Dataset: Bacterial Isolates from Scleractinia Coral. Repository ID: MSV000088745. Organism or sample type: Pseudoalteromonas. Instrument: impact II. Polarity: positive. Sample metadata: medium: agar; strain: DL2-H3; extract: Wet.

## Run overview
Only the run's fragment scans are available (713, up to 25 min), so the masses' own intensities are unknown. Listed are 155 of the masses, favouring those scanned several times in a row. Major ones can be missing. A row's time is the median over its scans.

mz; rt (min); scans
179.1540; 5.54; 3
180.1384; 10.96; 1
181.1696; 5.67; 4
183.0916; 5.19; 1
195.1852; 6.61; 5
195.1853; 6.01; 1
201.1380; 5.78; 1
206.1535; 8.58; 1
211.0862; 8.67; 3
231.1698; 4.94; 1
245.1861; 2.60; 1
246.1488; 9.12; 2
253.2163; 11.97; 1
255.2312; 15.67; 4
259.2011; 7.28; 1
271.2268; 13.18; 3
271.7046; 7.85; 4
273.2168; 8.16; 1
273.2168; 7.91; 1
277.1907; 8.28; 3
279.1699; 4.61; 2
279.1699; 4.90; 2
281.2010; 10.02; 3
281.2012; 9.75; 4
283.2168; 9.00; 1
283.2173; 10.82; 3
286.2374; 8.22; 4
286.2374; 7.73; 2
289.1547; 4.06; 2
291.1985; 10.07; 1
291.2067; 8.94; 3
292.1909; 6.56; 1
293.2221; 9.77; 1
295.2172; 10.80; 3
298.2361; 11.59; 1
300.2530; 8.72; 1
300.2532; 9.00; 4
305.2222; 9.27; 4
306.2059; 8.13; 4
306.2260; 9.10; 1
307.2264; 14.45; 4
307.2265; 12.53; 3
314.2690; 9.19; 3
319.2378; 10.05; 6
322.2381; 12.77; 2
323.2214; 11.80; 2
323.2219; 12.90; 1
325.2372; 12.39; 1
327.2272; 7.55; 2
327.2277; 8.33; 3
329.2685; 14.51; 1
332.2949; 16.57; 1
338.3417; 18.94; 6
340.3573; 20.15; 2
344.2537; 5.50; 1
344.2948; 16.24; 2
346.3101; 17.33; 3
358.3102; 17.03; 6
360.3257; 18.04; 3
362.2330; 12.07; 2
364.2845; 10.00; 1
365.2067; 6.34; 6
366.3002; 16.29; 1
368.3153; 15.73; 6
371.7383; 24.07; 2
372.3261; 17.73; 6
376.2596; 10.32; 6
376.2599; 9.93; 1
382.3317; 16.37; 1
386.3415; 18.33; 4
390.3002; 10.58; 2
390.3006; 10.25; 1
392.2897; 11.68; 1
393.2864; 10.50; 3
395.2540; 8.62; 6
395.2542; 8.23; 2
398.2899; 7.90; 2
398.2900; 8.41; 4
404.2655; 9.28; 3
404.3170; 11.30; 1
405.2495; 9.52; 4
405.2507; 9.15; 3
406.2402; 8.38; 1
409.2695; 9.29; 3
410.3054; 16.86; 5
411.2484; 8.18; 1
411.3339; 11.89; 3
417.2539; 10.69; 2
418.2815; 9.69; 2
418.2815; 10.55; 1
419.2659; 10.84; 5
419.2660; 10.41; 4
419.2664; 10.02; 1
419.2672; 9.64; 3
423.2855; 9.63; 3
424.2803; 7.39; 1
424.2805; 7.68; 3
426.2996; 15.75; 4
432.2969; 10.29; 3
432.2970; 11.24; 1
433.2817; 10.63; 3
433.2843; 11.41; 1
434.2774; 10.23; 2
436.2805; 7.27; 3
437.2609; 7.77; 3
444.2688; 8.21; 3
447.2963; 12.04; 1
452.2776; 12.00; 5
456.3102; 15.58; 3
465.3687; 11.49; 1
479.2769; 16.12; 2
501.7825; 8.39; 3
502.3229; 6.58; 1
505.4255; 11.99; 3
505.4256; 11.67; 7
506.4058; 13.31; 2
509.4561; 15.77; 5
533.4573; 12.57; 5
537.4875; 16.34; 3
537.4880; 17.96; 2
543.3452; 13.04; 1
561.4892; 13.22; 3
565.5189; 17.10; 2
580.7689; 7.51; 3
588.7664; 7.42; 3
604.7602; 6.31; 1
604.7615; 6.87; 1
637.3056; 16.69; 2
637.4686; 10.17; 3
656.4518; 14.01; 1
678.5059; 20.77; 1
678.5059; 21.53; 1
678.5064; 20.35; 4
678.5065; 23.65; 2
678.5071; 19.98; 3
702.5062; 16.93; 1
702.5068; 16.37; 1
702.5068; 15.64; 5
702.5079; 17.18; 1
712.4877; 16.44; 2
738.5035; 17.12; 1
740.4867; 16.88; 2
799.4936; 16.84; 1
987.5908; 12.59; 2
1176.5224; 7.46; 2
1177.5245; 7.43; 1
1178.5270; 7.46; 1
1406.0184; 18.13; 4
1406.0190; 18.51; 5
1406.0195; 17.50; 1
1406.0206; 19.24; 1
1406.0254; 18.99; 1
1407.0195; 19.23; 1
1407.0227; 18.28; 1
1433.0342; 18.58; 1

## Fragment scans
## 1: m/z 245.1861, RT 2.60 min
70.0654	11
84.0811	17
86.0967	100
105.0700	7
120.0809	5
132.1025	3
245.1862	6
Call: [M+H]+ of C12H24N2O3; a weak lead is H-Leu-Ile-OH, CCC(C)C(NC(=O)C(N)CC(C)C)C(=O)O or something close to it. Likely class: Carboxylic acids and derivatives.
Assigned peaks:
  70.0654 C4H8N+ (C8H17NO3 lost)
  84.0811 C5H10N+ (C7H15NO3 lost)
  86.0967 C5H12N+ (C7H13NO3 lost)
  105.0700 C8H9+
  120.0809 C8H10N+
  245.1862 C12H25N2O3+ precursor

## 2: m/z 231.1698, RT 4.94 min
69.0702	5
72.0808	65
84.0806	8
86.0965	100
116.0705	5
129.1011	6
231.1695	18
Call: [M+H]+ of C11H22N2O3; a weak lead is H-Ile-Val-OH, CCC(C)C(N)C(=O)NC(C(=O)O)C(C)C or something close to it. Likely class: Carboxylic acids and derivatives.
Assigned peaks:
  69.0702 C5H9+ (C6H14N2O3 lost)
  72.0808 C4H10N+ (C7H13NO3 lost)
  84.0806 C5H10N+ (C6H13NO3 lost)
  86.0965 C5H12N+ (C6H11NO3 lost)
  116.0705 C5H10NO2+ (C6H13NO lost)
  231.1695 C11H23N2O3+ precursor

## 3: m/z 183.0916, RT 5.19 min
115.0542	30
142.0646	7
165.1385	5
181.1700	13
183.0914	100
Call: [M+H]+ of C12H10N2; probably Harman, Cc1nccc2c1[nH]c1ccccc12 or a near isomer.
Structure candidates for C12H10N2 [M+H]+, most likely first:
  0.48 Harman, Cc1nccc2c1[nH]c1ccccc12
  0.04 Marinoquinoline A, Cc1nc2ccccc2c2cc[nH]c12
  0.48 something else
Assigned peaks:
  115.0542 C9H7+ (C3H4N2 lost)
  142.0646 C10H8N+ (C2H3N lost)
  183.0914 C12H11N2+ precursor

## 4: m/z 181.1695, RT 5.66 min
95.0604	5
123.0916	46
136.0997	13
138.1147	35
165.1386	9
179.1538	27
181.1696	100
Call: C11H21N2+; most likely C11H20N2 as [M+H]+. No structure assigned.
Structure candidates for C11H20N2 [M+H]+, most likely first:
  0.08 2,5-bis(2-methylpropyl)-1H-imidazole, CC(C)Cc1cnc(CC(C)C)[nH]1
  0.08 2,5-dibutyl-1H-imidazole, CCCCc1cnc(CCCC)[nH]1
  0.84 something else
Assigned peaks:
  95.0604 C5H7N2+ (C6H14 lost)
  123.0916 C7H11N2+ (C4H10 lost)
  165.1386 C10H17N2+ (CH4 lost)
  181.1696 C11H21N2+ precursor

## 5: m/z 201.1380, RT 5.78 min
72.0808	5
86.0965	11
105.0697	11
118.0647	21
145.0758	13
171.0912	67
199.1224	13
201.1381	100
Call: [M+H]+ of C13H16N2; best candidate, uncertain: 2-butan-2-yl-5-phenyl-1H-imidazole, CCC(C)c1ncc(-c2ccccc2)[nH]1.
Structure candidates for C13H16N2 [M+H]+, most likely first:
  0.69 2-butan-2-yl-5-phenyl-1H-imidazole, CCC(C)c1ncc(-c2ccccc2)[nH]1
  0.31 something else
Assigned peaks:
  72.0808 C4H10N+ (C9H7N lost)
  86.0965 C5H12N+ (C8H5N lost)
  105.0697 C8H9+ (C5H8N2 lost)
  118.0647 C8H8N+ (C5H9N lost)
  145.0758 C9H9N2+ (C4H8 lost)
  171.0912 C11H11N2+ (C2H6 lost)
  201.1381 C13H17N2+ precursor

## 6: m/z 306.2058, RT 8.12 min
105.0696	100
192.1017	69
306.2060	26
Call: C18H28NO3+; most likely C18H27NO3 as [M+H]+. No structure assigned.
Assigned peaks:
  105.0696 C8H9+
  192.1017 C11H14NO2+ (C7H14O lost)
  306.2060 C18H28NO3+ precursor

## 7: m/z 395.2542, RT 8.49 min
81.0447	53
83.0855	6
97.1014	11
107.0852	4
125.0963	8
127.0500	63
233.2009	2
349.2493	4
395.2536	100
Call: C21H35N2O5+ fits the precursor's mass; [M+H]+ of C21H34N2O5. Structure not assigned.
Assigned peaks:
  81.0447 C4H5N2+
  83.0855 C6H11+
  97.1014 C7H13+
  107.0852 C8H11+
  125.0963 C8H13O+
  127.0500 C5H7N2O2+
  349.2493 C20H33N2O3+ (CH2O2 lost)
  395.2536 C21H35N2O5+ precursor

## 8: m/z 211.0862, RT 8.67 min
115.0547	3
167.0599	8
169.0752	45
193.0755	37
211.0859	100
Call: Likely 1-acetyl beta carboline, CC(=O)c1nccc2c1[nH]c1ccccc12 (C13H10N2O, [M+H]+).
Structure candidates for C13H10N2O [M+H]+, most likely first:
  0.74 1-acetyl beta carboline, CC(=O)c1nccc2c1[nH]c1ccccc12
  0.05 1-(3H-benzo[e]benzimidazol-2-yl)ethanone, CC(=O)c1nc2c(ccc3ccccc32)[nH]1
  0.21 something else
Assigned peaks:
  115.0547 C9H7+ (C4H4N2O lost)
  167.0599 C11H7N2+ (C2H4O lost)
  169.0752 C11H9N2+ (C2H2O lost)
  193.0755 C13H9N2+ (H2O lost)
  211.0859 C13H11N2O+ precursor

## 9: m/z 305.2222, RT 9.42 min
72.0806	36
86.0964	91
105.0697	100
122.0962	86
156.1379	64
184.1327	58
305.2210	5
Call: C18H29N2O2+; most likely C18H28N2O2 as [M+H]+. No structure assigned. Likely class: Carboxylic acids and derivatives.
Structure candidates for C18H28N2O2 [M+H]+, most likely first:
  0.13 2-(butanoylamino)-4-methyl-N-(2-phenylethyl)pentanamide, CCCC(=O)NC(CC(C)C)C(=O)NCCc1ccccc1
  0.04 CCCC(=O)NC(C(=O)NCCc1ccccc1)C(C)CC (in silico)
  0.83 something else
Assigned peaks:
  72.0806 C4H10N+
  86.0964 C5H12N+
  105.0697 C8H9+
  122.0962 C8H12N+ (C10H17NO2 lost)
  156.1379 C9H18NO+ (C9H11NO lost)
  184.1327 C10H18NO2+ (C8H11N lost)
  305.2210 C18H29N2O2+ precursor

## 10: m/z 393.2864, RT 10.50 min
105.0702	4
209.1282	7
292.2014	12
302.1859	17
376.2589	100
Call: [M+NH4]+ of C21H33N3O3; best candidate, uncertain: CC(C)(C)C(=O)Nc1cc(NC(=O)C(C)(C)C)cc(NC(=O)C(C)(C)C)c1. Likely class: Benzene and substituted derivatives.
Structure candidates for C21H33N3O3 [M+NH4]+, most likely first:
  0.64 CC(C)(C)C(=O)Nc1cc(NC(=O)C(C)(C)C)cc(NC(=O)C(C)(C)C)c1
  0.05 N-[3,5-bis(2-methylbutanoylamino)phenyl]-2-methylbutanamide, CCC(C)C(=O)Nc1cc(NC(=O)C(C)CC)cc(NC(=O)C(C)CC)c1
  0.31 something else
Assigned peaks:
  105.0702 C8H9+
  209.1282 C11H17N2O2+ (C10H20N2O lost)
  292.2014 C16H26N3O2+ (C5H11NO lost)
  376.2589 C21H34N3O3+ (NH3 lost)

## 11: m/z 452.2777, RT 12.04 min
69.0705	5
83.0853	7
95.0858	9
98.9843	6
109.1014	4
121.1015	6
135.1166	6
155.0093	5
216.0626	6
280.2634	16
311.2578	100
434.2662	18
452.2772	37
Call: [M+H]+ of LPE 16:1, C21H42NO7P (rule-based lipid annotation).
Assigned peaks:
  69.0705 C5H9+
  83.0853 C6H11+
  95.0858 C7H11+
  98.9843 H4O4P+
  121.1015 C9H13+
  135.1166 C10H15+
  155.0093 C3H8O5P+
  216.0626 C5H15NO6P+
  280.2634 C18H34NO+ (C3H9O6P lost)
  311.2578 C19H35O3+ (C2H8NO4P lost)
  434.2662 C21H41NO6P+ (H2O lost)
  452.2772 C21H43NO7P+ precursor

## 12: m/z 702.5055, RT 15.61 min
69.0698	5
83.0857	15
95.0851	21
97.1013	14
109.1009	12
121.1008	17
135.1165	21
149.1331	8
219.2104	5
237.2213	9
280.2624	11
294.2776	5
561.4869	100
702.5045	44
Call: PE 33:2, C38H72NO8P, [M+H]+; phosphatidylethanolamine by its class-specific fragments. Sum composition; the individual chains are not resolved.
Assigned peaks:
  69.0698 C5H9+
  83.0857 C6H11+
  95.0851 C7H11+
  97.1013 C7H13+
  109.1009 C8H13+
  121.1008 C9H13+
  135.1165 C10H15+
  149.1331 C11H17+
  219.2104 C16H27+
  237.2213 C16H29O+
  280.2624 C18H34NO+
  294.2776 C19H36NO+
  561.4869 C36H65O4+ (C2H8NO4P lost)
  702.5045 C38H73NO8P+ precursor

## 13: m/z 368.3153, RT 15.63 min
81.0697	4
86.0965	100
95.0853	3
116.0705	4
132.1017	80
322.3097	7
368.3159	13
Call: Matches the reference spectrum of FA 16:1 amide of leucine: C22H41NO3, ion [M+H]+.
Assigned peaks:
  81.0697 C6H9+
  86.0965 C5H12N+
  95.0853 C7H11+
  132.1017 C6H14NO2+
  322.3097 C21H40NO+ (CH2O2 lost)
  368.3159 C22H42NO3+ precursor

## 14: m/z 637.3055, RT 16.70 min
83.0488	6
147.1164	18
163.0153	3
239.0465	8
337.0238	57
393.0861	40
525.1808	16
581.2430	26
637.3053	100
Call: [M+H]+ of C33H50O8P2; best candidate, uncertain: CC(C)(C)c1ccc(OP2(=O)OCC3(CO2)COP(=O)(Oc2ccc(C(C)(C)C)cc2C(C)(C)C)OC3)c(C(C)(C)C)c1.
Structure candidates for C33H50O8P2 [M+H]+, most likely first:
  0.64 CC(C)(C)c1ccc(OP2(=O)OCC3(CO2)COP(=O)(Oc2ccc(C(C)(C)C)cc2C(C)(C)C)OC3)c(C(C)(C)C)c1
  0.36 something else
Assigned peaks:
  83.0488 C5H7O+
  147.1164 C11H15+
  163.0153 C5H8O4P+
  239.0465 C11H12O4P+
  337.0238 C11H15O8P2+
  393.0861 C15H23O8P2+
  525.1808 C25H35O8P2+ (C8H16 lost)
  581.2430 C29H43O8P2+ (C4H8 lost)
  637.3053 C33H51O8P2+ precursor

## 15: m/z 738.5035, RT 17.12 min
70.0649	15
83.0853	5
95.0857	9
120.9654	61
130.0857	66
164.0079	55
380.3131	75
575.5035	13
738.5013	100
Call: Lipid PE 34:2 (C39H74NO8P, [M+Na]+); chains and positions are not fixed.
Assigned peaks:
  70.0649 C4H8N+
  83.0853 C6H11+
  95.0857 C7H11+
  130.0857 C6H12NO2+
  164.0079 C2H8NNaO4P+
  380.3131 C21H43NNaO3+
  575.5035 C37H67O4+ (C2H7NNaO4P lost)
  738.5013 C39H74NNaO8P+ precursor

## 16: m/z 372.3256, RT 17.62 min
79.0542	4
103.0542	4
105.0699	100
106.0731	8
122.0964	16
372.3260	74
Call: C25H42NO+; most likely C25H41NO as [M+H]+. No structure assigned.
Assigned peaks:
  105.0699 C8H9+
  122.0964 C8H12N+
  372.3260 C25H42NO+ precursor

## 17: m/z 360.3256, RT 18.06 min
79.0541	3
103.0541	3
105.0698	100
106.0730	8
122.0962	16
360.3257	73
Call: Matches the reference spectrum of C16 0 N-Acyl 2-phenylethylamine. Formula C24H41NO, ion [M+H]+, structure CCCCCCCCCCCCCCCC(=O)NCCc1ccccc1. Chain, branch and double-bond positions are not determined. Compound class: Lipids and lipid-like molecules / Fatty Acyls.
Assigned peaks:
  103.0541 C8H7+
  105.0698 C8H9+
  122.0962 C8H12N+
  360.3257 C24H42NO+ precursor

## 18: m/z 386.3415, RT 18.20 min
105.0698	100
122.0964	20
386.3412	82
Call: A weak lead: FA 18:1 amide of phenethylamine, C26H43NO, [M+H]+.
Assigned peaks:
  105.0698 C8H9+
  122.0964 C8H12N+
  386.3412 C26H44NO+ precursor

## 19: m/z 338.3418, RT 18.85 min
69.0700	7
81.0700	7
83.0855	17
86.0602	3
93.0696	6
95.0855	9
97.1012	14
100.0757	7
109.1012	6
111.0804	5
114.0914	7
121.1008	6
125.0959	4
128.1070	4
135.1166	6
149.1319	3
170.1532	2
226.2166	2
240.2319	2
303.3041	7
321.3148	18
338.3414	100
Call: [M+H]+ of C22H43NO. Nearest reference: FA 22:1 amide; the fit is partial.
Assigned peaks:
  81.0700 C6H9+
  83.0855 C6H11+
  86.0602 C4H8NO+
  93.0696 C7H9+
  95.0855 C7H11+
  97.1012 C7H13+
  100.0757 C5H10NO+
  109.1012 C8H13+
  111.0804 C7H11O+
  114.0914 C6H12NO+
  121.1008 C9H13+
  125.0959 C8H13O+
  128.1070 C7H14NO+
  135.1166 C10H15+
  149.1319 C11H17+
  170.1532 C10H20NO+ (C12H24 lost)
  226.2166 C14H28NO+ (C8H16 lost)
  240.2319 C15H30NO+ (C7H14 lost)
  303.3041 C22H39+ (H2O + NH3 lost)
  321.3148 C22H41O+ (NH3 lost)
  338.3414 C22H44NO+ precursor

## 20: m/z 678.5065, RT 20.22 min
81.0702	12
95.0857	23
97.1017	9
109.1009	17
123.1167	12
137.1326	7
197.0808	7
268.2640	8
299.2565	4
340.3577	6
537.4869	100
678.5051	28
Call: Lipid: PE 31:0 (C36H72NO8P, [M+H]+).
Assigned peaks:
  81.0702 C6H9+
  95.0857 C7H11+
  97.1017 C7H13+
  109.1009 C8H13+
  123.1167 C9H15+
  137.1326 C10H17+
  197.0808 C10H13O4+
  268.2640 C17H34NO+
  299.2565 C18H35O3+
  340.3577 C22H46NO+
  537.4869 C34H65O4+ (C2H8NO4P lost)
  678.5051 C36H73NO8P+ precursor

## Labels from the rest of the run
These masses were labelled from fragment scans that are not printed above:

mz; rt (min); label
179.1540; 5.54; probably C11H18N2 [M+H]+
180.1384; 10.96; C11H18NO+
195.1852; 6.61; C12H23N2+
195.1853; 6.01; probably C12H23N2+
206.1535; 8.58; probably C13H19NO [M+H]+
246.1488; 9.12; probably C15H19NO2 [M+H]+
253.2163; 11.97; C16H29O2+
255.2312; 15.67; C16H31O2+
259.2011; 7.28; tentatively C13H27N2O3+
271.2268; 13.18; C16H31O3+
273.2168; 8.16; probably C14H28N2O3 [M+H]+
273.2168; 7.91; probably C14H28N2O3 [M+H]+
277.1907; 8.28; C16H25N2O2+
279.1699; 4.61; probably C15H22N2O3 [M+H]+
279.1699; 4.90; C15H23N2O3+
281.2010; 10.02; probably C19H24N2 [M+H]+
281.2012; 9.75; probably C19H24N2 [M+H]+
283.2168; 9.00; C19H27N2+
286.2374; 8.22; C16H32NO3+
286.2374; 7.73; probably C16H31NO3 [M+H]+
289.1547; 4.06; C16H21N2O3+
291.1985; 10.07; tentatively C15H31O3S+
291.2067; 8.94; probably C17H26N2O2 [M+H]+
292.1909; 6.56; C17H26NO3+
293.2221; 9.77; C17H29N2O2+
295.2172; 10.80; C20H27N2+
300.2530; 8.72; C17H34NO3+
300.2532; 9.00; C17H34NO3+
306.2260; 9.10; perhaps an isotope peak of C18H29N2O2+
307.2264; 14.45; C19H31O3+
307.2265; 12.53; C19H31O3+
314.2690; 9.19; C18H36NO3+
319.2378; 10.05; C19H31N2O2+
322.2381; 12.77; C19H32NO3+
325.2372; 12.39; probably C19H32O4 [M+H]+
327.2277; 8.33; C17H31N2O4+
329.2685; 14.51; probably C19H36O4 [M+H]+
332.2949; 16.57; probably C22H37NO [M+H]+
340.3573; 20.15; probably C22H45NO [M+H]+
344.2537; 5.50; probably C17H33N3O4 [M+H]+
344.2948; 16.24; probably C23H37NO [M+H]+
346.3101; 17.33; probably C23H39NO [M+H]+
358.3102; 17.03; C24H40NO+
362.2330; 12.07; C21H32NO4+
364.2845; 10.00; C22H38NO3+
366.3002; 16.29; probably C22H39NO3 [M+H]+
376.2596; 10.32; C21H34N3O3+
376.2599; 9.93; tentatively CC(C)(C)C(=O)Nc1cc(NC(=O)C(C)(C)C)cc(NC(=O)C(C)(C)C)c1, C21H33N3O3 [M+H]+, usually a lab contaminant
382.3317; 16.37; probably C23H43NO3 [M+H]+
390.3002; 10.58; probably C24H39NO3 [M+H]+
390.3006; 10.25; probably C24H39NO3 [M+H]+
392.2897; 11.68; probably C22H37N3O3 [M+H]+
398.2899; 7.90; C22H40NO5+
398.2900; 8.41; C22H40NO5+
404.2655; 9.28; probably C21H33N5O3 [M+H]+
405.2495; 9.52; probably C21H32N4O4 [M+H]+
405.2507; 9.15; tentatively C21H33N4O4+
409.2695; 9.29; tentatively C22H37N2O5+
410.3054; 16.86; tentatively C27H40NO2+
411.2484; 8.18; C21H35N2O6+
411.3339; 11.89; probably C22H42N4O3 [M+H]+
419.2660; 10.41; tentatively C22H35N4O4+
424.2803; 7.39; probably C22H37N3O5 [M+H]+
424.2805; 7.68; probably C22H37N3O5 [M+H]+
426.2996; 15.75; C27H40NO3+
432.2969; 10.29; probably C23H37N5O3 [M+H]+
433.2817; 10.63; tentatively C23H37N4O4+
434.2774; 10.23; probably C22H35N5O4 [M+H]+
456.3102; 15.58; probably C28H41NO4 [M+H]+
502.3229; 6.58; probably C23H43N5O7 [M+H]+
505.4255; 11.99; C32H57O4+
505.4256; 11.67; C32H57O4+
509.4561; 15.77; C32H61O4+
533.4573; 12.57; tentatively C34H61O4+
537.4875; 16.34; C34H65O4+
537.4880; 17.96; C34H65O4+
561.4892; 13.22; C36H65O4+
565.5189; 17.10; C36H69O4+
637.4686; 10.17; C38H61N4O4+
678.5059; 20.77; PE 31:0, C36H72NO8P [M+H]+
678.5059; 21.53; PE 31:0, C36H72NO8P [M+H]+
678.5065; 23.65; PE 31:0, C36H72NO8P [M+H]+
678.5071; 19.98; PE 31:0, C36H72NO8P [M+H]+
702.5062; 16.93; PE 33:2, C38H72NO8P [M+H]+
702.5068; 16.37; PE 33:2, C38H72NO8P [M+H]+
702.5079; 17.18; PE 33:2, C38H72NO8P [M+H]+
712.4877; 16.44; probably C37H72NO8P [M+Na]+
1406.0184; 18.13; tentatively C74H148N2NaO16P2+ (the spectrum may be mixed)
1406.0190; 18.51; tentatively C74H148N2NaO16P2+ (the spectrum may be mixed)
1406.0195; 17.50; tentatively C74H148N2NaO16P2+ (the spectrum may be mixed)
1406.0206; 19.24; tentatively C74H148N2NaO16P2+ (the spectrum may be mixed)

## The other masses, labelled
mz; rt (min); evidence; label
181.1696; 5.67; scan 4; probably C11H20N2 [M+H]+
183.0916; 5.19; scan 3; likely Harman or an isomer, C12H10N2 [M+H]+
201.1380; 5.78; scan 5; tentatively 2-butan-2-yl-5-phenyl-1H-imidazole, C13H16N2 [M+H]+
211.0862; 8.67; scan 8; likely 1-acetyl beta carboline, C13H10N2O [M+H]+
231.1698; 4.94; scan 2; tentatively H-Ile-Val-OH or an isomer, C11H22N2O3 [M+H]+
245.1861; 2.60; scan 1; tentatively H-Leu-Ile-OH or an isomer, C12H24N2O3 [M+H]+
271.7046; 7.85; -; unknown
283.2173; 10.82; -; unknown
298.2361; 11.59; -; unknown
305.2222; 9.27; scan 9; probably C18H28N2O2 [M+H]+
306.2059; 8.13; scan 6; probably C18H27NO3 [M+H]+
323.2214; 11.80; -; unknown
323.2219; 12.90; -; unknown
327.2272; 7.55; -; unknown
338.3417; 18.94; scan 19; tentatively FA 22:1 amide or an isomer, C22H43NO [M+H]+, usually a lab contaminant
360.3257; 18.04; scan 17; putatively C16 0 N-Acyl 2-phenylethylamine or an isomer, C24H41NO [M+H]+
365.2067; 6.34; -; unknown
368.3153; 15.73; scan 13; putatively FA 16:1 amide of leucine, C22H41NO3 [M+H]+
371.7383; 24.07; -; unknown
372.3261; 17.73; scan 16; probably C25H41NO [M+H]+
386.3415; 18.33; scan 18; tentatively FA 18:1 amide of phenethylamine, C26H43NO [M+H]+
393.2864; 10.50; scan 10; tentatively CC(C)(C)C(=O)Nc1cc(NC(=O)C(C)(C)C)cc(NC(=O)C(C)(C)C)c1, C21H33N3O3 [M+NH4]+, usually a lab contaminant
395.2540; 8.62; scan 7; probably C21H34N2O5 [M+H]+
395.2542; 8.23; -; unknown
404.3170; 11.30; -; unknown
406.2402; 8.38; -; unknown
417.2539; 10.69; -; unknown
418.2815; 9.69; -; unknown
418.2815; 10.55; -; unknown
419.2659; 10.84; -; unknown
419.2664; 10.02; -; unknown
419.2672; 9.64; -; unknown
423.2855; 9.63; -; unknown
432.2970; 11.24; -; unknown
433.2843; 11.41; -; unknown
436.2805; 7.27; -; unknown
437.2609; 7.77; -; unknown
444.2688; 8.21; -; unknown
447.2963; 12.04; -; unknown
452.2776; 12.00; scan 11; LPE 16:1, C21H42NO7P [M+H]+
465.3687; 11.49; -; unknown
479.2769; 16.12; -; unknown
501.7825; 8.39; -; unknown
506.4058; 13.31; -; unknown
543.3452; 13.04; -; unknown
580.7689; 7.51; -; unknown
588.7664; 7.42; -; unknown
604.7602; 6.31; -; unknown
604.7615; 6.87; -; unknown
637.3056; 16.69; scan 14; tentatively CC(C)(C)c1ccc(OP2(=O)OCC3(CO2)COP(=O)(Oc2ccc(C(C)(C)C)cc2C(C)(C)C)OC3)c(C(C)(C)C)c1, C33H50O8P2 [M+H]+, usually a lab contaminant
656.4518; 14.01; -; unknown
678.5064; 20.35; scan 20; PE 31:0, C36H72NO8P [M+H]+
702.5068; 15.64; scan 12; PE 33:2, C38H72NO8P [M+H]+
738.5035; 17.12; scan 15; PE 34:2, C39H74NO8P [M+Na]+
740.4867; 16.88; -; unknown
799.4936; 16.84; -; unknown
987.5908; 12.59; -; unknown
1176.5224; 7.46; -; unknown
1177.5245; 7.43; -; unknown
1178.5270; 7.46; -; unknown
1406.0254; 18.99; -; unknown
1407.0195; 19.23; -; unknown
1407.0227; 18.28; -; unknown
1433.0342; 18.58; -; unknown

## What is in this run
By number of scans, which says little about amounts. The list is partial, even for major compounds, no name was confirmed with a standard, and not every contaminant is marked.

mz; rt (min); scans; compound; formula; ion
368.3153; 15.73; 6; putatively FA 16:1 amide of leucine; C22H41NO3; [M+H]+
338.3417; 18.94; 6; tentatively FA 22:1 amide or an isomer, usually a lab contaminant; C22H43NO; [M+H]+
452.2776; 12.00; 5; LPE 16:1; C21H42NO7P; [M+H]+
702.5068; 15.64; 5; PE 33:2; C38H72NO8P; [M+H]+
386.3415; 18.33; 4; tentatively FA 18:1 amide of phenethylamine; C26H43NO; [M+H]+
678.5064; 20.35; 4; PE 31:0; C36H72NO8P; [M+H]+
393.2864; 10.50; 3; tentatively CC(C)(C)C(=O)Nc1cc(NC(=O)C(C)(C)C)cc(NC(=O)C(C)(C)C)c1, usually a lab contaminant; C21H33N3O3; [M+NH4]+
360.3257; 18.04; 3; putatively C16 0 N-Acyl 2-phenylethylamine or an isomer; C24H41NO; [M+H]+
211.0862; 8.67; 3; likely 1-acetyl beta carboline; C13H10N2O; [M+H]+
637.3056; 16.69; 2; tentatively CC(C)(C)c1ccc(OP2(=O)OCC3(CO2)COP(=O)(Oc2ccc(C(C)(C)C)cc2C(C)(C)C)OC3)c(C(C)(C)C)c1, usually a lab contaminant; C33H50O8P2; [M+H]+
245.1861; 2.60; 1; tentatively H-Leu-Ile-OH or an isomer; C12H24N2O3; [M+H]+
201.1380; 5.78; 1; tentatively 2-butan-2-yl-5-phenyl-1H-imidazole; C13H16N2; [M+H]+
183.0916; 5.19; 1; likely Harman or an isomer; C12H10N2; [M+H]+
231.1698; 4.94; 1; tentatively H-Ile-Val-OH or an isomer; C11H22N2O3; [M+H]+
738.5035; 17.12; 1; PE 34:2; C39H74NO8P; [M+Na]+